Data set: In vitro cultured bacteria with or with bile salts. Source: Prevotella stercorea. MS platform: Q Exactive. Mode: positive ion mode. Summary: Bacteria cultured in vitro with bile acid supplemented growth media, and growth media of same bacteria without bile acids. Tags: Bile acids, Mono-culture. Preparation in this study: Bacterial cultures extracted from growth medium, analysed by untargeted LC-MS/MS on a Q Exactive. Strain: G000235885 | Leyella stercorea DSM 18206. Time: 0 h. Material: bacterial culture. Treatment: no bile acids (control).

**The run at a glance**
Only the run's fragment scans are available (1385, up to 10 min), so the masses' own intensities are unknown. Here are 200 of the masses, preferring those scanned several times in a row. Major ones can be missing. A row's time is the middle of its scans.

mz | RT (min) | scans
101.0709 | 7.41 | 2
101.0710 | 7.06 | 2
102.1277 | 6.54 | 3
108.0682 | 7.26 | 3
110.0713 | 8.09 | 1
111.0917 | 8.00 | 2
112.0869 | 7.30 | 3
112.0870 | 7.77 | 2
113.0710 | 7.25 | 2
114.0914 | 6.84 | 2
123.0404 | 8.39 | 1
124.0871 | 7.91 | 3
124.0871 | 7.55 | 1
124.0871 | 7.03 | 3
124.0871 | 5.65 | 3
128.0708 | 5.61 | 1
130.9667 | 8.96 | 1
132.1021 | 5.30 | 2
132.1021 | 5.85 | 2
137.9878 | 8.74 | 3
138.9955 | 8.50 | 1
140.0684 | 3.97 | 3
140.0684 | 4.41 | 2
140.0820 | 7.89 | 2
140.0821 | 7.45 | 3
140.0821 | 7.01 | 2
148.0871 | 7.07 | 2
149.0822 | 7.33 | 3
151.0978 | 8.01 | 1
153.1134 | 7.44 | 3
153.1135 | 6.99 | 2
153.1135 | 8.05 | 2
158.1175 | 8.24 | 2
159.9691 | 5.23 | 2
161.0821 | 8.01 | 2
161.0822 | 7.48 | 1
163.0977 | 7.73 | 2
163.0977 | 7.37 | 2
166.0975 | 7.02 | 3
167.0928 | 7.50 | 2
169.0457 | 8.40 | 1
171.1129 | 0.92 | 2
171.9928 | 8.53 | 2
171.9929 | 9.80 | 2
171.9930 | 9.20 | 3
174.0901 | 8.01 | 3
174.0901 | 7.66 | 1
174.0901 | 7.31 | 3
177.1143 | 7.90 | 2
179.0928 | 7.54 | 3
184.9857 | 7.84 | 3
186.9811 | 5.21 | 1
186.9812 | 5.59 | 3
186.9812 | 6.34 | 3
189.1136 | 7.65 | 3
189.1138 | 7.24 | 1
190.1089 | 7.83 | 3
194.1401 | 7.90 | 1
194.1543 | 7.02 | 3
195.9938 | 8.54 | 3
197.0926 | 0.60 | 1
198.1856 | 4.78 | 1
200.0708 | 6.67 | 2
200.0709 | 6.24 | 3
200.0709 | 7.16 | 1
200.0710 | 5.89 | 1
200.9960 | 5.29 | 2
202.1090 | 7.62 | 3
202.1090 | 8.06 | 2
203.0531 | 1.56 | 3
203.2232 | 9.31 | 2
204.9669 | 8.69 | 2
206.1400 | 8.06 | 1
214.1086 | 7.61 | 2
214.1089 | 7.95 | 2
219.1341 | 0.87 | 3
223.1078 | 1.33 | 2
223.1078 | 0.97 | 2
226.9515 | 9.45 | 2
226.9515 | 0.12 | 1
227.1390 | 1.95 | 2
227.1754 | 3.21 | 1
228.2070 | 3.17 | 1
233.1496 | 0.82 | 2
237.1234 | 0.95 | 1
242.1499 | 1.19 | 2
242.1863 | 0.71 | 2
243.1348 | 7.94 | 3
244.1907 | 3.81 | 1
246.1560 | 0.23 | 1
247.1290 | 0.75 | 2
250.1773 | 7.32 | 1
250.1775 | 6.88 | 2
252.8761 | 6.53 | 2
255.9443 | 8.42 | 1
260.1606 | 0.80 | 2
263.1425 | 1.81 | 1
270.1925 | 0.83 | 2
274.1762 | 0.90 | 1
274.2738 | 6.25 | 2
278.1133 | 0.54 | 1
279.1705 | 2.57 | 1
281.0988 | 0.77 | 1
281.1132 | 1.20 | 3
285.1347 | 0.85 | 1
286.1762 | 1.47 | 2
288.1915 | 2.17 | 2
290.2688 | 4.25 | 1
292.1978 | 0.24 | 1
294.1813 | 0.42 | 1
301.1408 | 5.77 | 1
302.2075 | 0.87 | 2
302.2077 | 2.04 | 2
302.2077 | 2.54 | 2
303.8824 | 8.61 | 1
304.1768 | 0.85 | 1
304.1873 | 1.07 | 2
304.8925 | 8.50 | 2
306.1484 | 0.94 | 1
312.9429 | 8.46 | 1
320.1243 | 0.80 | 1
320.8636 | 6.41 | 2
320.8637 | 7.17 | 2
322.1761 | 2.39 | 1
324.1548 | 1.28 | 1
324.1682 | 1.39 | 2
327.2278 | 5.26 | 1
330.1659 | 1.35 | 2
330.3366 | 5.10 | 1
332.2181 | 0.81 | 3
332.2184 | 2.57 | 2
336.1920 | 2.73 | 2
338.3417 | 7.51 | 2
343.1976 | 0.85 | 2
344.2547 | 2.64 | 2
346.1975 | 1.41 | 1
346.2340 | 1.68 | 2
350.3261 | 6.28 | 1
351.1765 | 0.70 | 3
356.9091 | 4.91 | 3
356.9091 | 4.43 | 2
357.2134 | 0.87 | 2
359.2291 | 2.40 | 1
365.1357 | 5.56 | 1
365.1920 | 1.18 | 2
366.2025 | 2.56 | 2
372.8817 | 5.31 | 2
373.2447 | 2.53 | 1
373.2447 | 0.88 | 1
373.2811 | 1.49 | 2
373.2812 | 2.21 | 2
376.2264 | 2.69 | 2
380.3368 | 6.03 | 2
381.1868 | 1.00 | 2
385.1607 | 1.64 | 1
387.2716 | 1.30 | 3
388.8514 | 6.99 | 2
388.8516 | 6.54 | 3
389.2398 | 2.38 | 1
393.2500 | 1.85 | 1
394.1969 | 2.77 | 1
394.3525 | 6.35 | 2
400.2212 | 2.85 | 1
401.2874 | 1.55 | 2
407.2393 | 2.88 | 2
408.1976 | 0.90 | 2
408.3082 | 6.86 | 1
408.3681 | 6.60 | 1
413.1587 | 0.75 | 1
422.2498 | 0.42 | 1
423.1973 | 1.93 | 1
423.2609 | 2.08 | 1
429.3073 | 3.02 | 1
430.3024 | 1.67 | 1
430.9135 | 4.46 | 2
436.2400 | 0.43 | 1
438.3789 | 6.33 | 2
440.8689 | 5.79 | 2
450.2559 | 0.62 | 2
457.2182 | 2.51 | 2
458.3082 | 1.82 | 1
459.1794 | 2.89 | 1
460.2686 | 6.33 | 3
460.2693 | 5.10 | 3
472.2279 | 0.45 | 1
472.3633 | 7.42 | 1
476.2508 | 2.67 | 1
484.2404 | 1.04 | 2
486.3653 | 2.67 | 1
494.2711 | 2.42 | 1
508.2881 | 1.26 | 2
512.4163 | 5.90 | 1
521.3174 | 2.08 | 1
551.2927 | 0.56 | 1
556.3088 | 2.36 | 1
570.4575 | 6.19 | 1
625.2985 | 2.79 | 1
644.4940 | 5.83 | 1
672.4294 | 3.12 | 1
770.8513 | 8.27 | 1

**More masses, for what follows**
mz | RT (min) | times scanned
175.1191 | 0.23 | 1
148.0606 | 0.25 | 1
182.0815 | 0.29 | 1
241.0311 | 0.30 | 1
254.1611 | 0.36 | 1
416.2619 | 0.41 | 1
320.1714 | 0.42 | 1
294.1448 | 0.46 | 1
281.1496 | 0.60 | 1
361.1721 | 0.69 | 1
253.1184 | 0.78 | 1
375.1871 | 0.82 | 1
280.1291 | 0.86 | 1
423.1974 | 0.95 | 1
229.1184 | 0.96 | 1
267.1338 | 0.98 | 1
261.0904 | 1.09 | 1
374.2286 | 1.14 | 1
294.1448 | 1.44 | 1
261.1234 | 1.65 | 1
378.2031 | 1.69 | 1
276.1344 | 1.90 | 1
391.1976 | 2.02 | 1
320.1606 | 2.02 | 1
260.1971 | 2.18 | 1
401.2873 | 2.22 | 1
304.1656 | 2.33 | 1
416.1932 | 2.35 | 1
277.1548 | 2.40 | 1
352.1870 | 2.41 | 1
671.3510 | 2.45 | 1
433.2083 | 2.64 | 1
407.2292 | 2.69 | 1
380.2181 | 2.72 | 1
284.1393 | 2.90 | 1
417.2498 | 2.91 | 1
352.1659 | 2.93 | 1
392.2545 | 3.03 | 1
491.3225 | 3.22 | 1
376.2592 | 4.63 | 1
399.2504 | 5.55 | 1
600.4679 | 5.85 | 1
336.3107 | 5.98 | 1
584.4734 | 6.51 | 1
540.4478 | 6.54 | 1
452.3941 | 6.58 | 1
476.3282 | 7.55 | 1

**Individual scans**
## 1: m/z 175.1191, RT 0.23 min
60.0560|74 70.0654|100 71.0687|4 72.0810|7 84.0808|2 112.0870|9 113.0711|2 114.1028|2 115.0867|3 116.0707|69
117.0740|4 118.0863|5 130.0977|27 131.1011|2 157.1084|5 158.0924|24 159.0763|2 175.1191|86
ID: C6H14N4O2, seen as [M+H]+. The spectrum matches Arginine, N=C(N)NCCCC(N)C(=O)O (MSI level 2). Compound class: Organic acids and derivatives / Carboxylic acids and derivatives.
Annotated peaks:
- 70.0654 C4H8N+
- 72.0810 C4H10N+
- 112.0870 C5H10N3+ (CH5NO2 lost)
- 113.0711 C5H9N2O+ (CH6N2O lost)
- 114.1028 C5H12N3+ (CH3NO2 lost)
- 115.0867 C5H11N2O+ (CH4N2O lost)
- 116.0707 C5H10NO2+ (CH5N3 lost)
- 130.0977 C5H12N3O+ (CH3NO lost)
- 157.1084 C6H13N4O+ (H2O lost)
- 158.0924 C6H12N3O2+ (NH3 lost)
- 175.1191 precursor

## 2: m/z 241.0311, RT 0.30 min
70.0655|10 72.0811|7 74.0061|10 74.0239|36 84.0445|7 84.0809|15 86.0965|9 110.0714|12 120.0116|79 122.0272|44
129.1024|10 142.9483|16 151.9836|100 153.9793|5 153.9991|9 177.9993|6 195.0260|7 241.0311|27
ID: Tentative: Cystine (C6H12N2O4S2, [M+H]+), NC(CSSCC(N)C(=O)O)C(=O)O, or a close isomer. Compound class: Organic acids and derivatives / Carboxylic acids and derivatives.
Annotated peaks:
- 74.0061 C2H4NS+
- 74.0239 C2H4NO2+
- 120.0116 C3H6NO2S+
- 122.0272 C3H8NO2S+
- 151.9836 C3H6NO2S2+ (C3H7NO2 lost)
- 153.9991 C3H8NO2S2+ (C3H5NO2 lost)
- 177.9993 C5H8NO2S2+ (CH5NO2 lost)
- 195.0260 C5H11N2O2S2+ (CH2O2 lost)
- 241.0311 precursor

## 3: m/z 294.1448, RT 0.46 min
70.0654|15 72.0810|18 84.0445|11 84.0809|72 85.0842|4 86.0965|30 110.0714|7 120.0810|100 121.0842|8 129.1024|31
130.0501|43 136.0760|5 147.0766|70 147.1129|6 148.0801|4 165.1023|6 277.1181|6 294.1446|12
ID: Tentative: Phe-Gln (C14H19N3O4, [M+H]+), NC(=O)CCC(NC(=O)C(N)Cc1ccccc1)C(=O)O, or a close isomer. Belongs to Carboxylic acids and derivatives.
Annotated peaks:
- 84.0445 C4H6NO+
- 84.0809 C5H10N+
- 86.0965 C5H12N+
- 120.0810 C8H10N+
- 129.1024 C6H13N2O+
- 130.0501 C5H8NO3+
- 147.0766 C5H11N2O3+
- 147.1129 C6H15N2O2+
- 165.1023 C9H13N2O+
- 277.1181 C14H17N2O4+ (NH3 lost)
- 294.1446 precursor

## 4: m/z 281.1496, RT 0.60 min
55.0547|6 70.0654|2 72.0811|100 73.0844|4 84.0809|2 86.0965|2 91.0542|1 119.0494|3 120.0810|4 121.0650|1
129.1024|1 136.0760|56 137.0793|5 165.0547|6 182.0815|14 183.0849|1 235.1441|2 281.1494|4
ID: [M+H]+ of Val-Tyr (C14H20N2O4); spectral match. c1cc(CC(NC(=O)C(N)C(C)C)C(=O)O)ccc1O. Class: Organic acids and derivatives > Carboxylic acids and derivatives.
Annotated peaks:
- 55.0547 C4H7+
- 72.0811 C4H10N+ valine immonium
- 119.0494 C8H7O+
- 136.0760 C8H10NO+ tyrosine immonium
- 165.0547 C9H9O3+
- 182.0815 C9H12NO3+ (C5H9NO lost)
- 235.1441 C13H19N2O2+ (CH2O2 lost)
- 281.1494 precursor

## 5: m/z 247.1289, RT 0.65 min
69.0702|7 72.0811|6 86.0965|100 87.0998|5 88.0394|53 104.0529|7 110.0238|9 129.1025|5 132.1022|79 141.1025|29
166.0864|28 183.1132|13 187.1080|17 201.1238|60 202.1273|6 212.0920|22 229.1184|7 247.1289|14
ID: Putatively aspartylleucine (C10H18N2O5, [M+H]+): CC(C)CC(NC(=O)C(N)CC(=O)O)C(=O)O A positional isomer or stereoisomer could give the same spectrum. Class: Organic acids and derivatives / Carboxylic acids and derivatives.
Annotated peaks:
- 69.0702 C5H9+
- 72.0811 C4H10N+
- 86.0965 C5H12N+
- 88.0394 C3H6NO2+
- 110.0238 C5H4NO2+
- 129.1025 C6H13N2O+
- 132.1022 C6H14NO2+
- 141.1025 C7H13N2O+
- 166.0864 C9H12NO2+
- 183.1132 C9H15N2O2+ (CH2O2 + H2O lost)
- 187.1080 C8H15N2O3+ (C2H4O2 lost)
- 201.1238 C9H17N2O3+ (CH2O2 lost)
- 212.0920 C10H14NO4+ (H2O + NH3 lost)
- 229.1184 C10H17N2O4+ (H2O lost)
- 247.1289 precursor

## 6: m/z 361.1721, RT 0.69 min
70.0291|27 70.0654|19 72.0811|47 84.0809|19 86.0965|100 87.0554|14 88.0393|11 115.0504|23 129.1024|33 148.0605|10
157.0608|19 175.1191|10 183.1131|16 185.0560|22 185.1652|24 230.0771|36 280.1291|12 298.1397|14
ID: [M+H]+ of C14H24N4O7; a weak lead is Leu-Asn-Asp, CC(C)CC(N)C(=O)NC(CC(N)=O)C(=O)NC(CC(=O)O)C(=O)O or something close to it.
Annotated peaks:
- 70.0291 C3H4NO+
- 70.0654 C4H8N+
- 72.0811 C4H10N+
- 84.0809 C5H10N+
- 86.0965 C5H12N+
- 87.0554 C3H7N2O+
- 88.0393 C3H6NO2+
- 115.0504 C4H7N2O2+
- 129.1024 C6H13N2O+
- 148.0605 C5H10NO4+
- 157.0608 C6H9N2O3+
- 175.1191 C6H15N4O2+
- 183.1131 C9H15N2O2+
- 185.0560 C7H9N2O4+
- 185.1652 C10H21N2O+
- 230.0771 C8H12N3O5+
- 280.1291 C13H18N3O4+
- 298.1397 C13H20N3O5+ (CH5NO2 lost)

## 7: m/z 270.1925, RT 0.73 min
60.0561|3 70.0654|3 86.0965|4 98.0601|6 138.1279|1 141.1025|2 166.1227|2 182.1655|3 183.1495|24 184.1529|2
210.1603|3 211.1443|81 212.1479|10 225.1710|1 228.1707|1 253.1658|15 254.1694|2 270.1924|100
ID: [M+H]+ of C12H23N5O2; a weak lead is cyclo(L-Leu-Arg), CC(C)CC1NC(=O)C(CCCNC(=N)N)NC1=O or something close to it. Likely class: Carboxylic acids and derivatives.
Annotated peaks:
- 70.0654 C4H8N+
- 86.0965 C5H12N+
- 98.0601 C5H8NO+
- 183.1495 C10H19N2O+ (C2H5N3O lost)
- 210.1603 C11H20N3O+ (CH4N2O lost)
- 211.1443 C11H19N2O2+ (CH5N3 lost)
- 253.1658 C12H21N4O2+ (NH3 lost)
- 270.1924 precursor
Chance of each structure for C12H23N5O2 [M+H]+:
- 0.36 cyclo(L-Leu-Arg), CC(C)CC1NC(=O)C(CCCNC(=N)N)NC1=O
- 0.08 CCC(C)C1NC(=O)C(CCCNC(=N)N)NC1=O (in silico)
- 0.56 something else

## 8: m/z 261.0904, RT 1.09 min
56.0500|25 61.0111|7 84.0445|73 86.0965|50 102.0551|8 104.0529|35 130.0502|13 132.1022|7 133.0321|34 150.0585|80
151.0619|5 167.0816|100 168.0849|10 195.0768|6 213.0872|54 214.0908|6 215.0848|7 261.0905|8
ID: Putatively PyroGlu-Met (C10H16N2O4S, [M+H]+): CSCCC(NC(=O)C1CCC(=O)N1)C(=O)O. (Organic acids and derivatives / Carboxylic acids and derivatives).
Annotated peaks:
- 84.0445 C4H6NO+
- 86.0965 C5H12N+
- 102.0551 C4H8NO2+
- 104.0529 C4H10NS+
- 130.0502 C5H8NO3+
- 132.1022 C6H14NO2+
- 133.0321 C5H9O2S+
- 150.0585 C5H12NO2S+
- 167.0816 C8H11N2O2+ (C2H6O2S lost)
- 195.0768 C9H11N2O3+
- 213.0872 C9H13N2O4+ (CH4S lost)
- 215.0848 C9H15N2O2S+ (CH2O2 lost)
- 261.0905 precursor

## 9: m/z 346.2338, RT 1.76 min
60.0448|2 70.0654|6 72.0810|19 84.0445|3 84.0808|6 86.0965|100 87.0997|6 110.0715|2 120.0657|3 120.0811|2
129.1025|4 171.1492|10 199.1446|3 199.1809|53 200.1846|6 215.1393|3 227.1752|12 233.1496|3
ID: [M+H]+ of C16H31N3O5; a weak lead is Leu-Leu-Thr, CC(C)CC(N)C(=O)NC(CC(C)C)C(=O)NC(C(=O)O)C(C)O or something close to it. Likely class: Polypeptides.
Annotated peaks:
- 70.0654 C4H8N+
- 72.0810 C4H10N+
- 84.0808 C5H10N+
- 86.0965 C5H12N+
- 129.1025 C6H13N2O+
- 171.1492 C9H19N2O+
- 199.1809 C11H23N2O+
- 227.1752 C12H23N2O2+

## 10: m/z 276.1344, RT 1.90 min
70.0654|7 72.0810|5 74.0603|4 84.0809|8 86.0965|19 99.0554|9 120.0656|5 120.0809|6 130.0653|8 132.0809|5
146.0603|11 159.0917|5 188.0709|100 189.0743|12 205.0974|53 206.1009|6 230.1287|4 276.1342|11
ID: [M+H]+ of C14H17N3O3; probably Alanyl-tryptophan, CC(N)C(=O)NC(Cc1c[nH]c2ccccc12)C(=O)O or a near isomer. Likely class: Carboxylic acids and derivatives.
Annotated peaks:
- 70.0654 C4H8N+
- 72.0810 C4H10N+
- 74.0603 C3H8NO+
- 84.0809 C5H10N+
- 86.0965 C5H12N+
- 99.0554 C4H7N2O+
- 120.0656 C4H10NO3+
- 120.0809 C8H10N+
- 130.0653 C9H8N+
- 132.0809 C9H10N+
- 146.0603 C9H8NO+
- 159.0917 C10H11N2+
- 188.0709 C11H10NO2+ (C3H8N2O lost)
- 205.0974 C11H13N2O2+ (C3H5NO lost)
- 230.1287 C13H16N3O+ (CH2O2 lost)
- 276.1342 precursor

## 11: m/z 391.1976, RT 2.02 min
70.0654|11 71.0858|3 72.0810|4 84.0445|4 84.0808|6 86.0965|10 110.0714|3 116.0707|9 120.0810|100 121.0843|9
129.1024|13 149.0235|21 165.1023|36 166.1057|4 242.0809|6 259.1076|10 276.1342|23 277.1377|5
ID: [M+H]+ of C19H26N4O5; a weak lead is Phe-Gln-Pro, NC(=O)CCC(NC(=O)C(N)Cc1ccccc1)C(=O)N1CCCC1C(=O)O or something close to it. Likely class: Carboxylic acids and derivatives.
Annotated peaks:
- 70.0654 C4H8N+
- 72.0810 C4H10N+
- 84.0808 C5H10N+
- 86.0965 C5H12N+
- 116.0707 C5H10NO2+
- 120.0810 C8H10N+
- 129.1024 C6H13N2O+
- 149.0235 C8H5O3+
- 165.1023 C9H13N2O+
- 242.0809 C14H12NO3+
- 259.1076 C14H15N2O3+
- 276.1342 C14H18N3O3+

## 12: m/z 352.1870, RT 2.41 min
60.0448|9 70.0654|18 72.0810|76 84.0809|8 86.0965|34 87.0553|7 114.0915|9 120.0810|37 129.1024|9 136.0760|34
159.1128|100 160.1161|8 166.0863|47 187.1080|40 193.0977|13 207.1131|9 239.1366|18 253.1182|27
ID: [M+H]+ of C17H25N3O5; a weak lead is Val-Ser-Phe, CC(C)C(N)C(=O)NC(CO)C(=O)NC(Cc1ccccc1)C(=O)O or something close to it. Likely class: Polypeptides.
Annotated peaks:
- 60.0448 C2H6NO+
- 70.0654 C4H8N+
- 72.0810 C4H10N+
- 84.0809 C5H10N+
- 86.0965 C5H12N+
- 87.0553 C3H7N2O+
- 114.0915 C6H12NO+
- 120.0810 C8H10N+
- 129.1024 C6H13N2O+
- 136.0760 C8H10NO+
- 159.1128 C7H15N2O2+
- 166.0863 C9H12NO2+
- 187.1080 C8H15N2O3+
- 193.0977 C10H13N2O2+
- 207.1131 C11H15N2O2+
- 253.1182 C12H17N2O4+ (C5H9NO lost)

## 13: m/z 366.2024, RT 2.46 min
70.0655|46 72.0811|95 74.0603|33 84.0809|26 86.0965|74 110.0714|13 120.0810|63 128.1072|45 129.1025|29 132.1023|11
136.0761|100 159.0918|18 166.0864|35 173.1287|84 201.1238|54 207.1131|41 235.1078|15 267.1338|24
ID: [M+H]+ of C18H27N3O5; a weak lead is Ser-Ile-Phe, CCC(C)C(NC(=O)C(N)CO)C(=O)NC(Cc1ccccc1)C(=O)O or something close to it. Likely class: Polypeptides.
Annotated peaks:
- 70.0655 C4H8N+
- 72.0811 C4H10N+
- 74.0603 C3H8NO+
- 84.0809 C5H10N+
- 86.0965 C5H12N+
- 110.0714 C5H8N3+
- 120.0810 C8H10N+
- 128.1072 C7H14NO+
- 129.1025 C6H13N2O+
- 132.1023 C6H14NO2+
- 136.0761 C8H10NO+
- 159.0918 C10H11N2+
- 166.0864 C9H12NO2+
- 173.1287 C8H17N2O2+
- 201.1238 C9H17N2O3+
- 207.1131 C11H15N2O2+
- 235.1078 C12H15N2O3+
- 267.1338 C13H19N2O4+ (C5H9NO lost)

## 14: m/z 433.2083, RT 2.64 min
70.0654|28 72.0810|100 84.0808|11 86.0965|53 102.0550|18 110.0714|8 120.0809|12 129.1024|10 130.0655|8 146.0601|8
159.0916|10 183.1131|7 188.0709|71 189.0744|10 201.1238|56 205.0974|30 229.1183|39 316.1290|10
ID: [M+H]+ of C21H28N4O6; a weak lead is CC(C)C(N)C(=O)NC(CCC(=O)O)C(=O)NC(Cc1c[nH]c2ccccc12)C(=O)O or something close to it. Likely class: Polypeptides.
Annotated peaks:
- 70.0654 C4H8N+
- 72.0810 C4H10N+
- 84.0808 C5H10N+
- 86.0965 C5H12N+
- 102.0550 C4H8NO2+
- 110.0714 C5H8N3+
- 120.0809 C8H10N+
- 129.1024 C6H13N2O+
- 130.0655 C9H8N+
- 146.0601 C9H8NO+
- 159.0916 C10H11N2+
- 183.1131 C9H15N2O2+
- 188.0709 C11H10NO2+
- 201.1238 C9H17N2O3+
- 205.0974 C11H13N2O2+
- 229.1183 C10H17N2O4+
- 316.1290 C16H18N3O4+
Chance of each structure for C21H28N4O6 [M+H]+:
- 0.34 CC(C)C(N)C(=O)NC(CCC(=O)O)C(=O)NC(Cc1c[nH]c2ccccc12)C(=O)O
- 0.07 CC(C)C(NC(=O)C(N)CCC(=O)O)C(=O)NC(Cc1c[nH]c2ccccc12)C(=O)O
- 0.59 something else

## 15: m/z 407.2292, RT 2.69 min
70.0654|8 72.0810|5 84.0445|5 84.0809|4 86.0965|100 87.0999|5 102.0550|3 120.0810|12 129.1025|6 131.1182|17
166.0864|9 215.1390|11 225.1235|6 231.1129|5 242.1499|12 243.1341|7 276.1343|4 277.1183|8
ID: [M+H]+ of C20H30N4O5; a weak lead is Leu-Gln-Phe, CC(C)CC(N)C(=O)NC(CCC(N)=O)C(=O)NC(Cc1ccccc1)C(=O)O or something close to it. Likely class: Polypeptides.
Annotated peaks:
- 70.0654 C4H8N+
- 72.0810 C4H10N+
- 84.0445 C4H6NO+
- 84.0809 C5H10N+
- 86.0965 C5H12N+
- 120.0810 C8H10N+
- 129.1025 C6H13N2O+
- 131.1182 C6H15N2O+
- 166.0864 C9H12NO2+
- 215.1390 C10H19N2O3+
- 225.1235 C11H17N2O3+
- 231.1129 C13H15N2O2+
- 242.1499 C11H20N3O3+
- 243.1341 C11H19N2O4+
- 276.1343 C14H18N3O3+
- 277.1183 C14H17N2O4+

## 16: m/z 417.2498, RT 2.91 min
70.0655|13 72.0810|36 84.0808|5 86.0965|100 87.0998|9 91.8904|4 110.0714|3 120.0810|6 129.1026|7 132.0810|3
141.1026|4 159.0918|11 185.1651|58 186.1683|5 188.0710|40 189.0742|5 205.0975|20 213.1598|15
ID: [M+H]+ of C22H32N4O4; a weak lead is CCC(C)C(N)C(=O)NC(C(=O)NC(Cc1c[nH]c2ccccc12)C(=O)O)C(C)C or something close to it. Likely class: Polypeptides.
Annotated peaks:
- 70.0655 C4H8N+
- 72.0810 C4H10N+
- 84.0808 C5H10N+
- 86.0965 C5H12N+
- 120.0810 C8H10N+
- 129.1026 C6H13N2O+
- 141.1026 C7H13N2O+
- 159.0918 C10H11N2+
- 185.1651 C10H21N2O+
- 188.0710 C11H10NO2+
- 205.0975 C11H13N2O2+
- 213.1598 C11H21N2O2+
Chance of each structure for C22H32N4O4 [M+H]+:
- 0.15 CCC(C)C(N)C(=O)NC(C(=O)NC(Cc1c[nH]c2ccccc12)C(=O)O)C(C)C
- 0.08 CCC(C)C(NC(=O)C(N)C(C)C)C(=O)NC(Cc1c[nH]c2ccccc12)C(=O)O
- 0.08 CC(C)CC(N)C(=O)NC(C(=O)NC(Cc1c[nH]c2ccccc12)C(=O)O)C(C)C
- 0.69 something else

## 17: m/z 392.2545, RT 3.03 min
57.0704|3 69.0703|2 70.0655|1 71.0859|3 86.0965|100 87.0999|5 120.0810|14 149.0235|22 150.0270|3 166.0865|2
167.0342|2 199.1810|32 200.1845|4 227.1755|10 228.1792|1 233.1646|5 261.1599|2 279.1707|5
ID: [M+H]+ of C21H33N3O4; a weak lead is Leu-Leu-Phe, CC(C)CC(N)C(=O)NC(CC(C)C)C(=O)NC(Cc1ccccc1)C(=O)O or something close to it. Likely class: Polypeptides.
Annotated peaks:
- 86.0965 C5H12N+
- 120.0810 C8H10N+
- 149.0235 C8H5O3+
- 199.1810 C11H23N2O+
- 227.1755 C12H23N2O2+
- 233.1646 C14H21N2O+
- 279.1707 C15H23N2O3+
Chance of each structure for C21H33N3O4 [M+H]+:
- 0.23 Leu-Leu-Phe, CC(C)CC(N)C(=O)NC(CC(C)C)C(=O)NC(Cc1ccccc1)C(=O)O
- 0.10 Leu-Ile-Phe, CCC(C)C(NC(=O)C(N)CC(C)C)C(=O)NC(Cc1ccccc1)C(=O)O
- 0.06 Ile-Leu-Phe, CCC(C)C(N)C(=O)NC(CC(C)C)C(=O)NC(Cc1ccccc1)C(=O)O
- 0.06 Ile-Ile-Phe, CCC(C)C(N)C(=O)NC(C(=O)NC(Cc1ccccc1)C(=O)O)C(C)CC
- 0.55 something else

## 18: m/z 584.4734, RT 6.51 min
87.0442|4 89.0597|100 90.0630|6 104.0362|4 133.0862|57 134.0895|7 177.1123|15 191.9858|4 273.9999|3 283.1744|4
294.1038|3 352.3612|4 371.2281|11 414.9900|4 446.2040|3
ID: [M+NH4]+ of C30H62O9; a weak lead is CCCCCCCCCCCCCCOCCOCCOCCOCCOCCOCCOCCOCCO or something close to it. Likely class: Organooxygen compounds.
Annotated peaks:
- 87.0442 C4H7O2+
- 89.0597 C4H9O2+
- 133.0862 C6H13O3+
- 177.1123 C8H17O4+
- 371.2281 C16H35O9+

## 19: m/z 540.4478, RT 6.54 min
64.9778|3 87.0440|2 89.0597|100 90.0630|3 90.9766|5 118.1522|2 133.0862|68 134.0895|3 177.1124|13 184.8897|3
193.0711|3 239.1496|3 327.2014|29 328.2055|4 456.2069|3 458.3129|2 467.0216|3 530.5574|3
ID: [M+NH4]+ of C28H58O8; a weak lead is CCCCCCCCCCCCCCOCCOCCOCCOCCOCCOCCOCCO or something close to it. Likely class: Organooxygen compounds.
Annotated peaks:
- 327.2014 C14H31O8+

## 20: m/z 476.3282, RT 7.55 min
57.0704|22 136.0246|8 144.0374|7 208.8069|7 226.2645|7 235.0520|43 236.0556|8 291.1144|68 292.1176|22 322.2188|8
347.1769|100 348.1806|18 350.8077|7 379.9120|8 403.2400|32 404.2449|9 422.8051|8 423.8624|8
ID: Tentatively bis(2,4-ditert-butylphenyl) hydrogen phosphite, CC(C)(C)c1ccc(OP(O)Oc2ccc(C(C)(C)C)cc2C(C)(C)C)c(C(C)(C)C)c1 (C28H43O3P, [M+NH4]+). Likely class: Benzene and substituted derivatives.
Annotated peaks:
- 57.0704 C4H9+
- 235.0520 C12H12O3P+
- 291.1144 C16H20O3P+
- 347.1769 C20H28O3P+
- 403.2400 C24H36O3P+ (C4H11N lost)
Chance of each structure for C28H43O3P [M+NH4]+:
- 0.56 bis(2,4-ditert-butylphenyl) hydrogen phosphite, CC(C)(C)c1ccc(OP(O)Oc2ccc(C(C)(C)C)cc2C(C)(C)C)c(C(C)(C)C)c1
- 0.44 something else

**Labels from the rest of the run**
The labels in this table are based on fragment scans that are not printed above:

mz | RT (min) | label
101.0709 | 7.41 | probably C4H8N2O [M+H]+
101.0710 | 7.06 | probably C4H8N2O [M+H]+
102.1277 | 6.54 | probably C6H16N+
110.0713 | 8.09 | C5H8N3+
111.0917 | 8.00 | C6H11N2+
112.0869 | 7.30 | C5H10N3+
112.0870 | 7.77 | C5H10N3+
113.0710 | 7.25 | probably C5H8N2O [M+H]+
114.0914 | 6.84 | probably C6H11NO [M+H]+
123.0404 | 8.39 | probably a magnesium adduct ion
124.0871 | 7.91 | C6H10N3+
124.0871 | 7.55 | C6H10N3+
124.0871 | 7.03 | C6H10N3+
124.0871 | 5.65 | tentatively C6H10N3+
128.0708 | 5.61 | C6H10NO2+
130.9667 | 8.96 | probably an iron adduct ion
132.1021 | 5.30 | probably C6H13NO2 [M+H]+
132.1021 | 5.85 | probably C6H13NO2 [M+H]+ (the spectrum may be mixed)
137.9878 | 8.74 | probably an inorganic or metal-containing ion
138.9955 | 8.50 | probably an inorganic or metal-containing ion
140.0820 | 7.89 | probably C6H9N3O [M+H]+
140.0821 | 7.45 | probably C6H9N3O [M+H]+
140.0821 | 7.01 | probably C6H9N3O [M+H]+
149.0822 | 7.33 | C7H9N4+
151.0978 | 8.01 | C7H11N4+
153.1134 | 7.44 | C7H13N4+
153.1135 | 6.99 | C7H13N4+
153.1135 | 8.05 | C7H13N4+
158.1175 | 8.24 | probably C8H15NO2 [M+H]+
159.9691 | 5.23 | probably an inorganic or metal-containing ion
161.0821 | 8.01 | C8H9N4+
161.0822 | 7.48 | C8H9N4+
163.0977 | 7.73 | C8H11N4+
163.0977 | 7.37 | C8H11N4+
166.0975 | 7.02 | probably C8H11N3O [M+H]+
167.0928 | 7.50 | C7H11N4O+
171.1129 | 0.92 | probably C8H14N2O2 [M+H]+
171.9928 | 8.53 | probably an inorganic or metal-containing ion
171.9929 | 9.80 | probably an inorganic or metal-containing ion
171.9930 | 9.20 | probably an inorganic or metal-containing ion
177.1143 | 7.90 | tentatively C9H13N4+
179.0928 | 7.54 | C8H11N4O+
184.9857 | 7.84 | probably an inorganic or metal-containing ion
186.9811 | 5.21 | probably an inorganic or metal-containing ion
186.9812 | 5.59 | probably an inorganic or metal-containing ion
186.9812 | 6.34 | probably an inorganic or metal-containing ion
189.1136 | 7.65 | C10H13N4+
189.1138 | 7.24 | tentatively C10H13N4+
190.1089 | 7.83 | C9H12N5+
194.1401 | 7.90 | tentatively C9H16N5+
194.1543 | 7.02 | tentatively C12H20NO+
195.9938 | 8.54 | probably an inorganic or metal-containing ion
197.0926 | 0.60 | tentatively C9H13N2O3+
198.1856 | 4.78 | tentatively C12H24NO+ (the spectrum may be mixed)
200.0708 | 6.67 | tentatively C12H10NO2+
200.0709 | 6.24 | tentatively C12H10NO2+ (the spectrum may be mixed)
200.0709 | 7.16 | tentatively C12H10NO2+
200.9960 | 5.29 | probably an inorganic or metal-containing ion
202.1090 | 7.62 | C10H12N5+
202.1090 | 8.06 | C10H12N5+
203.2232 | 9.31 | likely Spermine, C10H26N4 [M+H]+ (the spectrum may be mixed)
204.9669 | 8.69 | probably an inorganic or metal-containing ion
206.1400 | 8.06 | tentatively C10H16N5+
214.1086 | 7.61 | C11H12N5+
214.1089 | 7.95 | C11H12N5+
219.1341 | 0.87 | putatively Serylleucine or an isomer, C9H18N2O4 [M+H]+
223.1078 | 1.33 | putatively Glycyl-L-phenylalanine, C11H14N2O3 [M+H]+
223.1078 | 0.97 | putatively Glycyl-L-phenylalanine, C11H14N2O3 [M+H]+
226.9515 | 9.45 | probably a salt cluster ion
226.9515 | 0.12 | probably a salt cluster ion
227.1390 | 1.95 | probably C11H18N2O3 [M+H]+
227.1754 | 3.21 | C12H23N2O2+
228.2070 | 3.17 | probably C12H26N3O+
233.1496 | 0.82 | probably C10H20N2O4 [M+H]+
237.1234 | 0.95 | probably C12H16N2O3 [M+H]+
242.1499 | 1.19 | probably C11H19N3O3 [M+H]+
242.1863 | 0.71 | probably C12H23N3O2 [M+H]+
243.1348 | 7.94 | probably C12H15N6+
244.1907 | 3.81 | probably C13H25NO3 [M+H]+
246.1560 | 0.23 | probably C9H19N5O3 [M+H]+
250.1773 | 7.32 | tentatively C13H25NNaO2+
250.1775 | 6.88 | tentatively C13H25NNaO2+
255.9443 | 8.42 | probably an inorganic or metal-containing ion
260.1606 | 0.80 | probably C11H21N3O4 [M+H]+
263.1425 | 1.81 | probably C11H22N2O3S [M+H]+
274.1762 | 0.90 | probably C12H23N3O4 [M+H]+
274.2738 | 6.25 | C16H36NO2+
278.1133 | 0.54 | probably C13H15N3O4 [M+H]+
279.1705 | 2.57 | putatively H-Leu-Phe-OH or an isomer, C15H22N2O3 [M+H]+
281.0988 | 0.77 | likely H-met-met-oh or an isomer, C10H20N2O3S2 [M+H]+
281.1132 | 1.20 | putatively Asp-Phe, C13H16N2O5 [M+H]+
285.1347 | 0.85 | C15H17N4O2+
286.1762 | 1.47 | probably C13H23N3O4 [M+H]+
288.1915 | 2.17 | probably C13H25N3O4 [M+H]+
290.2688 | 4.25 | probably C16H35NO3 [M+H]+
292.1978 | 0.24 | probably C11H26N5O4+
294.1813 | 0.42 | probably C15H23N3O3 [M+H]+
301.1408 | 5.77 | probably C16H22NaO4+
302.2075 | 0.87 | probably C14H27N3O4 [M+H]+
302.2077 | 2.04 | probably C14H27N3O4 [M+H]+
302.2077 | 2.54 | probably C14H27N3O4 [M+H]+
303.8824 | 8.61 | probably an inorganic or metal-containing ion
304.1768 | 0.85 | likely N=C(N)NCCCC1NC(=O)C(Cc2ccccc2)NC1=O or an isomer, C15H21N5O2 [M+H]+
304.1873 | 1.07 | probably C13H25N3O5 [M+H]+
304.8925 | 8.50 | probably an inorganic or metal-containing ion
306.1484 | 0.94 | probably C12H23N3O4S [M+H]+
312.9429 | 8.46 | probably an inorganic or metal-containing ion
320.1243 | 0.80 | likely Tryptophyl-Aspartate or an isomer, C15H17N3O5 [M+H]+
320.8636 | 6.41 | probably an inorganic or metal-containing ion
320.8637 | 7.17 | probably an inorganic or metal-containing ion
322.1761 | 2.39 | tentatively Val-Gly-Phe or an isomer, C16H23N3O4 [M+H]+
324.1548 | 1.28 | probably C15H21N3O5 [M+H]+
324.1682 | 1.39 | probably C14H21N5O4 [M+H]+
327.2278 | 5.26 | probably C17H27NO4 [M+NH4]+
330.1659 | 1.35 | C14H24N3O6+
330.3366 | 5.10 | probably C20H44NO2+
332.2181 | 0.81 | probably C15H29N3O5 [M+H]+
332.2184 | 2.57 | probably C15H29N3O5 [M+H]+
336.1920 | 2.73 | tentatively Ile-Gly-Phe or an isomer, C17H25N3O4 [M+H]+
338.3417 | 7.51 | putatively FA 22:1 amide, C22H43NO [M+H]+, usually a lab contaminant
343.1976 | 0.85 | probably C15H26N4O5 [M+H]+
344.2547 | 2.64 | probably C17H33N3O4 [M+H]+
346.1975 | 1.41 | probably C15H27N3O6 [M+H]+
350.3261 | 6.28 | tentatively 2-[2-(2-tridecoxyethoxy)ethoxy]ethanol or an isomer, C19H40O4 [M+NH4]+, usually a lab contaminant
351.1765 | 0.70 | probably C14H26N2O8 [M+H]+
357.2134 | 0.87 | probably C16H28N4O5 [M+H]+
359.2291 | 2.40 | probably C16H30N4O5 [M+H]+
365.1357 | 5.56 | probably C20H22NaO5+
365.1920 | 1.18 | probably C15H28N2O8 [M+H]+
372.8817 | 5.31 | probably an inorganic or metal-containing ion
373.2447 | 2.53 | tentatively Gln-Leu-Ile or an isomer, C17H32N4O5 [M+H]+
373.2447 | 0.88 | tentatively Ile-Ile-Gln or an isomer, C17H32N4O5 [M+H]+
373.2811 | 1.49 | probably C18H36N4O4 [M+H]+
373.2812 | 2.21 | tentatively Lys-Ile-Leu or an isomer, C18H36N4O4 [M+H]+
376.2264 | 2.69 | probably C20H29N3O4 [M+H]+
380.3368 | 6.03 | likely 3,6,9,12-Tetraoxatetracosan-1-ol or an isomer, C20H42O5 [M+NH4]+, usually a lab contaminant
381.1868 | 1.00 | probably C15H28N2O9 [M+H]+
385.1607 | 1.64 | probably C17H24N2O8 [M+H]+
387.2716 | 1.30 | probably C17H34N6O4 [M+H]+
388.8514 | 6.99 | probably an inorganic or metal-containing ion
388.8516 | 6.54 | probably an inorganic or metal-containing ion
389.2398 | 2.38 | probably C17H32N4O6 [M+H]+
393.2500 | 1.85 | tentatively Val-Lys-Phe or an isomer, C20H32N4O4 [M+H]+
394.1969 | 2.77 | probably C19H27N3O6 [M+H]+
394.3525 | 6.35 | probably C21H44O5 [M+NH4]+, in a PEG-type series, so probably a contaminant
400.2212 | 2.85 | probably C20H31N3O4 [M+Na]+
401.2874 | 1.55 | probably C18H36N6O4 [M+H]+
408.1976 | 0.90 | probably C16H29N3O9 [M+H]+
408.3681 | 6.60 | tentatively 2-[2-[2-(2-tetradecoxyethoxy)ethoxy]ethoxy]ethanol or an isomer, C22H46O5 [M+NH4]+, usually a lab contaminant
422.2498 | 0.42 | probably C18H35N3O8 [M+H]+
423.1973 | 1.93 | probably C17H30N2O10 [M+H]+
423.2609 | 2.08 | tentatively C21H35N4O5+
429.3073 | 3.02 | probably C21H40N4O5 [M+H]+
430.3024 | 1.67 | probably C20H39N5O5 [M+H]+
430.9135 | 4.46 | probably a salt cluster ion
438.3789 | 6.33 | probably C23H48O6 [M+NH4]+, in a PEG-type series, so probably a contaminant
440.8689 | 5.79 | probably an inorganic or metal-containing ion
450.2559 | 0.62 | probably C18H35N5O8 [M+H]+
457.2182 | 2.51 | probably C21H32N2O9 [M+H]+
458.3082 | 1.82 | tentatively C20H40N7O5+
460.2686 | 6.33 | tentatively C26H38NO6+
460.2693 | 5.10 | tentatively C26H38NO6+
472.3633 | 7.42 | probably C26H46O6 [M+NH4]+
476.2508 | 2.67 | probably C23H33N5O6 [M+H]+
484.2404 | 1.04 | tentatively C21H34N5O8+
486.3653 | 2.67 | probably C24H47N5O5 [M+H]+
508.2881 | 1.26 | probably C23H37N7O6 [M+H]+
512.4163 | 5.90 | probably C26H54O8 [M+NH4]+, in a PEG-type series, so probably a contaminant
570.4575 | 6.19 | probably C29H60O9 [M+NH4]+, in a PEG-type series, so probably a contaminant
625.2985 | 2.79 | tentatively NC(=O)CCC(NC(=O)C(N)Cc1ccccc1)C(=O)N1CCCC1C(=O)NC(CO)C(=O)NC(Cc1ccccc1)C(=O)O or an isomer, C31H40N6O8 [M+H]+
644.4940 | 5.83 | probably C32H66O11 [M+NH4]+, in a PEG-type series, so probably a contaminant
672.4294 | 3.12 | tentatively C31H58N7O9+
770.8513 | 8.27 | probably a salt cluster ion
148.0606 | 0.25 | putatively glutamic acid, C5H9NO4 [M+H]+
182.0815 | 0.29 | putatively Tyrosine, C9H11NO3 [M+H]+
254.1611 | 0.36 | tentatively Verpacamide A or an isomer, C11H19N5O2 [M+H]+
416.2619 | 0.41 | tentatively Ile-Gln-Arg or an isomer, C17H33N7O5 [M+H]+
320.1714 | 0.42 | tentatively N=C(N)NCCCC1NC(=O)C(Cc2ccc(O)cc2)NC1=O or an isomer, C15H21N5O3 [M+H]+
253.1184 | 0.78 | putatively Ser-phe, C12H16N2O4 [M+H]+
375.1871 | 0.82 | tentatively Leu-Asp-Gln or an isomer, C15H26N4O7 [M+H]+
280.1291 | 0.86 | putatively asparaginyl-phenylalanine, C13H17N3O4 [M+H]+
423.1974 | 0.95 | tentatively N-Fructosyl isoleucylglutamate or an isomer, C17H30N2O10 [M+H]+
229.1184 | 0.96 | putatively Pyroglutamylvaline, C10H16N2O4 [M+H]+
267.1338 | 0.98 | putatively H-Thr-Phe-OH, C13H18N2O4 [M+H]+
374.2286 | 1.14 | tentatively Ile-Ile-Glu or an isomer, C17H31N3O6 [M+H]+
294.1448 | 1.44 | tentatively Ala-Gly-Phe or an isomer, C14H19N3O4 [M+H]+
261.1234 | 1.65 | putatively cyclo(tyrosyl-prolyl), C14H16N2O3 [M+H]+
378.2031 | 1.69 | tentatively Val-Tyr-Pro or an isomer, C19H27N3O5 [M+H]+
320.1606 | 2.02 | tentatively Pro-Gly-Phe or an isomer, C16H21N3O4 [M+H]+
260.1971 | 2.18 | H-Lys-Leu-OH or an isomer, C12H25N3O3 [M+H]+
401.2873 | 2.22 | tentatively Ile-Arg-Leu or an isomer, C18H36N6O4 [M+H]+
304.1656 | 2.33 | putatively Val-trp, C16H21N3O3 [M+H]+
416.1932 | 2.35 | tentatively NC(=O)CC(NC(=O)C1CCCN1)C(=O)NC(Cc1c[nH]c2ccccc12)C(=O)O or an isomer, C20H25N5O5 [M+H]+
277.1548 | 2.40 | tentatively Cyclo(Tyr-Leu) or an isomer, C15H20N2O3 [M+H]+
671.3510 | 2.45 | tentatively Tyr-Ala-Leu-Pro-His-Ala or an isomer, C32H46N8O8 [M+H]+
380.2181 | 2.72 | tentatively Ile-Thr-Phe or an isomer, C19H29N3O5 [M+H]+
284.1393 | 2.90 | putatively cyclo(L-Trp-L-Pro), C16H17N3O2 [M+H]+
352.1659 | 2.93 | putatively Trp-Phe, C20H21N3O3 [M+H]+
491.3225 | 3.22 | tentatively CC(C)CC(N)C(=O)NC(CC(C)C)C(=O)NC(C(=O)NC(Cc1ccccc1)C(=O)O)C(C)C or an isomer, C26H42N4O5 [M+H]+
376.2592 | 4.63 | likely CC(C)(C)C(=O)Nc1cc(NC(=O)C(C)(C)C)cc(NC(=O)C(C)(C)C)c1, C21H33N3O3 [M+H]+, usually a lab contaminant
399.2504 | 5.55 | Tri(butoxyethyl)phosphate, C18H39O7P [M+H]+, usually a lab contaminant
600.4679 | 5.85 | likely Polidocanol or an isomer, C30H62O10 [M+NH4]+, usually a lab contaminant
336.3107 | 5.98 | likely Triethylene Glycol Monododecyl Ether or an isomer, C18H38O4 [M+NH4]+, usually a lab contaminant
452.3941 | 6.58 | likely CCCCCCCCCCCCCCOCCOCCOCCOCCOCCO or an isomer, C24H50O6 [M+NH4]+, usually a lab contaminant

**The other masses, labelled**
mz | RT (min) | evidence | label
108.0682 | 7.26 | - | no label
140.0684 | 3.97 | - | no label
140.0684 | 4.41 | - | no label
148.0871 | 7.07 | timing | probably [M+H-H2O]+ of the molecule that gives 166.0975 (C8H11N3O)
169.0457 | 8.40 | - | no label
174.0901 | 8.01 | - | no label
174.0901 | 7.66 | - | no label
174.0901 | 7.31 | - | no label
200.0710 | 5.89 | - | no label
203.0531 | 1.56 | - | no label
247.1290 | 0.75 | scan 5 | putatively aspartylleucine or an isomer, C10H18N2O5 [M+H]+
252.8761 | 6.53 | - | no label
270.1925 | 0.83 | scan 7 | tentatively cyclo(L-Leu-Arg) or an isomer, C12H23N5O2 [M+H]+
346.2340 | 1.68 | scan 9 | tentatively Leu-Leu-Thr or an isomer, C16H31N3O5 [M+H]+
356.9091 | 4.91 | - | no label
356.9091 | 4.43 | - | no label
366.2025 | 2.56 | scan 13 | tentatively Ser-Ile-Phe or an isomer, C18H27N3O5 [M+H]+
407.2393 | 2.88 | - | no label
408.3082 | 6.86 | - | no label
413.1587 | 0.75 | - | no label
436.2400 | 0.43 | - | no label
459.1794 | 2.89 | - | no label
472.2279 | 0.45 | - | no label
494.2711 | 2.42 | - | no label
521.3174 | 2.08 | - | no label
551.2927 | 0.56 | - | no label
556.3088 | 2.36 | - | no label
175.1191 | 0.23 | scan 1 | putatively Arginine, C6H14N4O2 [M+H]+
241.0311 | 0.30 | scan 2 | tentatively Cystine or an isomer, C6H12N2O4S2 [M+H]+
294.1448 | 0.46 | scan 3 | tentatively Phe-Gln or an isomer, C14H19N3O4 [M+H]+
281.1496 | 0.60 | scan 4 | putatively Val-Tyr, C14H20N2O4 [M+H]+
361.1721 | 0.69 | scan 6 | tentatively Leu-Asn-Asp or an isomer, C14H24N4O7 [M+H]+
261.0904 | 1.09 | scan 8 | putatively PyroGlu-Met, C10H16N2O4S [M+H]+
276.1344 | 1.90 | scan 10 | likely Alanyl-tryptophan or an isomer, C14H17N3O3 [M+H]+
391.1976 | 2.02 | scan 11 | tentatively Phe-Gln-Pro or an isomer, C19H26N4O5 [M+H]+
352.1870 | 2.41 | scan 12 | tentatively Val-Ser-Phe or an isomer, C17H25N3O5 [M+H]+
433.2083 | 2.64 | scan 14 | tentatively CC(C)C(N)C(=O)NC(CCC(=O)O)C(=O)NC(Cc1c[nH]c2ccccc12)C(=O)O or an isomer, C21H28N4O6 [M+H]+
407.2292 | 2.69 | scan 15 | tentatively Leu-Gln-Phe or an isomer, C20H30N4O5 [M+H]+
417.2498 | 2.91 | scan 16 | tentatively CCC(C)C(N)C(=O)NC(C(=O)NC(Cc1c[nH]c2ccccc12)C(=O)O)C(C)C or an isomer, C22H32N4O4 [M+H]+
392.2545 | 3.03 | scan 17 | tentatively Leu-Leu-Phe or an isomer, C21H33N3O4 [M+H]+
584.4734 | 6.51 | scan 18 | tentatively CCCCCCCCCCCCCCOCCOCCOCCOCCOCCOCCOCCOCCO or an isomer, C30H62O9 [M+NH4]+, usually a lab contaminant
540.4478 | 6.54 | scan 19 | tentatively CCCCCCCCCCCCCCOCCOCCOCCOCCOCCOCCOCCO or an isomer, C28H58O8 [M+NH4]+, usually a lab contaminant
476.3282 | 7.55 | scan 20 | tentatively bis(2,4-ditert-butylphenyl) hydrogen phosphite, C28H43O3P [M+NH4]+, usually a lab contaminant

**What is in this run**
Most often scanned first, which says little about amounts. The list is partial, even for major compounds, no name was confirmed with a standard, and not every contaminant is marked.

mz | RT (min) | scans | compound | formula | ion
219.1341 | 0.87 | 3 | putatively Serylleucine or an isomer | C9H18N2O4 | [M+H]+
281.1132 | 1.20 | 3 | putatively Asp-Phe | C13H16N2O5 | [M+H]+
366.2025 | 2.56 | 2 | tentatively Ser-Ile-Phe or an isomer | C18H27N3O5 | [M+H]+
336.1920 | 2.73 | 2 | tentatively Ile-Gly-Phe or an isomer | C17H25N3O4 | [M+H]+
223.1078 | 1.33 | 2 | putatively Glycyl-L-phenylalanine | C11H14N2O3 | [M+H]+
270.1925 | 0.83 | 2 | tentatively cyclo(L-Leu-Arg) or an isomer | C12H23N5O2 | [M+H]+
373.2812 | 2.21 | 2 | tentatively Lys-Ile-Leu or an isomer | C18H36N4O4 | [M+H]+
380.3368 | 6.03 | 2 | likely 3,6,9,12-Tetraoxatetracosan-1-ol or an isomer, usually a lab contaminant | C20H42O5 | [M+NH4]+
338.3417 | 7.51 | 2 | putatively FA 22:1 amide, usually a lab contaminant | C22H43NO | [M+H]+
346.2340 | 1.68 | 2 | tentatively Leu-Leu-Thr or an isomer | C16H31N3O5 | [M+H]+
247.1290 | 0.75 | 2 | putatively aspartylleucine or an isomer | C10H18N2O5 | [M+H]+
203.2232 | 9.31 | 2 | likely Spermine (the spectrum may be mixed) | C10H26N4 | [M+H]+
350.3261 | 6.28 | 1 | tentatively 2-[2-(2-tridecoxyethoxy)ethoxy]ethanol or an isomer, usually a lab contaminant | C19H40O4 | [M+NH4]+
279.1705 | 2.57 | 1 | putatively H-Leu-Phe-OH or an isomer | C15H22N2O3 | [M+H]+
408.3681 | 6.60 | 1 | tentatively 2-[2-[2-(2-tetradecoxyethoxy)ethoxy]ethoxy]ethanol or an isomer, usually a lab contaminant | C22H46O5 | [M+NH4]+
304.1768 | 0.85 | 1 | likely N=C(N)NCCCC1NC(=O)C(Cc2ccccc2)NC1=O or an isomer | C15H21N5O2 | [M+H]+
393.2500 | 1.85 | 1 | tentatively Val-Lys-Phe or an isomer | C20H32N4O4 | [M+H]+
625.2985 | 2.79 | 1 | tentatively NC(=O)CCC(NC(=O)C(N)Cc1ccccc1)C(=O)N1CCCC1C(=O)NC(CO)C(=O)NC(Cc1ccccc1)C(=O)O or an isomer | C31H40N6O8 | [M+H]+
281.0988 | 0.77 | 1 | likely H-met-met-oh or an isomer | C10H20N2O3S2 | [M+H]+
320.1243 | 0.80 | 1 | likely Tryptophyl-Aspartate or an isomer | C15H17N3O5 | [M+H]+
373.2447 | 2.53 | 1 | tentatively Gln-Leu-Ile or an isomer | C17H32N4O5 | [M+H]+
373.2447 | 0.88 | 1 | tentatively Ile-Ile-Gln or an isomer | C17H32N4O5 | [M+H]+
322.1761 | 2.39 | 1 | tentatively Val-Gly-Phe or an isomer | C16H23N3O4 | [M+H]+
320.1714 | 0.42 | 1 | tentatively N=C(N)NCCCC1NC(=O)C(Cc2ccc(O)cc2)NC1=O or an isomer | C15H21N5O3 | [M+H]+
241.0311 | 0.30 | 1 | tentatively Cystine or an isomer | C6H12N2O4S2 | [M+H]+
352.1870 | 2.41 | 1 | tentatively Val-Ser-Phe or an isomer | C17H25N3O5 | [M+H]+
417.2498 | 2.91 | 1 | tentatively CCC(C)C(N)C(=O)NC(C(=O)NC(Cc1c[nH]c2ccccc12)C(=O)O)C(C)C or an isomer | C22H32N4O4 | [M+H]+
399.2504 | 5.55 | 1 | Tri(butoxyethyl)phosphate, usually a lab contaminant | C18H39O7P | [M+H]+
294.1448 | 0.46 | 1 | tentatively Phe-Gln or an isomer | C14H19N3O4 | [M+H]+
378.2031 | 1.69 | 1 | tentatively Val-Tyr-Pro or an isomer | C19H27N3O5 | [M+H]+
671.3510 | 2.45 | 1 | tentatively Tyr-Ala-Leu-Pro-His-Ala or an isomer | C32H46N8O8 | [M+H]+
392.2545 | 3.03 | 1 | tentatively Leu-Leu-Phe or an isomer | C21H33N3O4 | [M+H]+
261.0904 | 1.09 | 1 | putatively PyroGlu-Met | C10H16N2O4S | [M+H]+
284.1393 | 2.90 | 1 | putatively cyclo(L-Trp-L-Pro) | C16H17N3O2 | [M+H]+
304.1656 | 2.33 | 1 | putatively Val-trp | C16H21N3O3 | [M+H]+
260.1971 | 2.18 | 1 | H-Lys-Leu-OH or an isomer | C12H25N3O3 | [M+H]+
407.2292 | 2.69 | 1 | tentatively Leu-Gln-Phe or an isomer | C20H30N4O5 | [M+H]+
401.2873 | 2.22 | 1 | tentatively Ile-Arg-Leu or an isomer | C18H36N6O4 | [M+H]+
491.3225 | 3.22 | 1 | tentatively CC(C)CC(N)C(=O)NC(CC(C)C)C(=O)NC(C(=O)NC(Cc1ccccc1)C(=O)O)C(C)C or an isomer | C26H42N4O5 | [M+H]+
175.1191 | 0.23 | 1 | putatively Arginine | C6H14N4O2 | [M+H]+
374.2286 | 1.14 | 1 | tentatively Ile-Ile-Glu or an isomer | C17H31N3O6 | [M+H]+
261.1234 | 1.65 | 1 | putatively cyclo(tyrosyl-prolyl) | C14H16N2O3 | [M+H]+
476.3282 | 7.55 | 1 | tentatively bis(2,4-ditert-butylphenyl) hydrogen phosphite, usually a lab contaminant | C28H43O3P | [M+NH4]+
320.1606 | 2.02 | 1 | tentatively Pro-Gly-Phe or an isomer | C16H21N3O4 | [M+H]+
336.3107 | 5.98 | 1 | likely Triethylene Glycol Monododecyl Ether or an isomer, usually a lab contaminant | C18H38O4 | [M+NH4]+
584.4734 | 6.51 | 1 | tentatively CCCCCCCCCCCCCCOCCOCCOCCOCCOCCOCCOCCOCCO or an isomer, usually a lab contaminant | C30H62O9 | [M+NH4]+
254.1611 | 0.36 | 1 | tentatively Verpacamide A or an isomer | C11H19N5O2 | [M+H]+
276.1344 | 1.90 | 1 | likely Alanyl-tryptophan or an isomer | C14H17N3O3 | [M+H]+
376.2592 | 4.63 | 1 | likely CC(C)(C)C(=O)Nc1cc(NC(=O)C(C)(C)C)cc(NC(=O)C(C)(C)C)c1, usually a lab contaminant | C21H33N3O3 | [M+H]+
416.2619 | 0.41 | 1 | tentatively Ile-Gln-Arg or an isomer | C17H33N7O5 | [M+H]+
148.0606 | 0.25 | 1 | putatively glutamic acid | C5H9NO4 | [M+H]+
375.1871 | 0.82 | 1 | tentatively Leu-Asp-Gln or an isomer | C15H26N4O7 | [M+H]+
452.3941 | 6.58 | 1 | likely CCCCCCCCCCCCCCOCCOCCOCCOCCOCCO or an isomer, usually a lab contaminant | C24H50O6 | [M+NH4]+
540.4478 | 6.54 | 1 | tentatively CCCCCCCCCCCCCCOCCOCCOCCOCCOCCOCCOCCO or an isomer, usually a lab contaminant | C28H58O8 | [M+NH4]+
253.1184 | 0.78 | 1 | putatively Ser-phe | C12H16N2O4 | [M+H]+
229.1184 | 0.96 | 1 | putatively Pyroglutamylvaline | C10H16N2O4 | [M+H]+
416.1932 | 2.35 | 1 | tentatively NC(=O)CC(NC(=O)C1CCCN1)C(=O)NC(Cc1c[nH]c2ccccc12)C(=O)O or an isomer | C20H25N5O5 | [M+H]+
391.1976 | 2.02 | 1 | tentatively Phe-Gln-Pro or an isomer | C19H26N4O5 | [M+H]+
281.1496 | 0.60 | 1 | putatively Val-Tyr | C14H20N2O4 | [M+H]+
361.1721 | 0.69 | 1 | tentatively Leu-Asn-Asp or an isomer | C14H24N4O7 | [M+H]+
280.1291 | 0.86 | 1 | putatively asparaginyl-phenylalanine | C13H17N3O4 | [M+H]+
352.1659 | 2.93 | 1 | putatively Trp-Phe | C20H21N3O3 | [M+H]+
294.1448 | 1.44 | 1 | tentatively Ala-Gly-Phe or an isomer | C14H19N3O4 | [M+H]+
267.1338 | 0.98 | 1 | putatively H-Thr-Phe-OH | C13H18N2O4 | [M+H]+
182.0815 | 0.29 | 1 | putatively Tyrosine | C9H11NO3 | [M+H]+
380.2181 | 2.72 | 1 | tentatively Ile-Thr-Phe or an isomer | C19H29N3O5 | [M+H]+
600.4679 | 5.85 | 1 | likely Polidocanol or an isomer, usually a lab contaminant | C30H62O10 | [M+NH4]+
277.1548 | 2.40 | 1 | tentatively Cyclo(Tyr-Leu) or an isomer | C15H20N2O3 | [M+H]+
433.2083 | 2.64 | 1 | tentatively CC(C)C(N)C(=O)NC(CCC(=O)O)C(=O)NC(Cc1c[nH]c2ccccc12)C(=O)O or an isomer | C21H28N4O6 | [M+H]+
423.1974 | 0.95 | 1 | tentatively N-Fructosyl isoleucylglutamate or an isomer | C17H30N2O10 | [M+H]+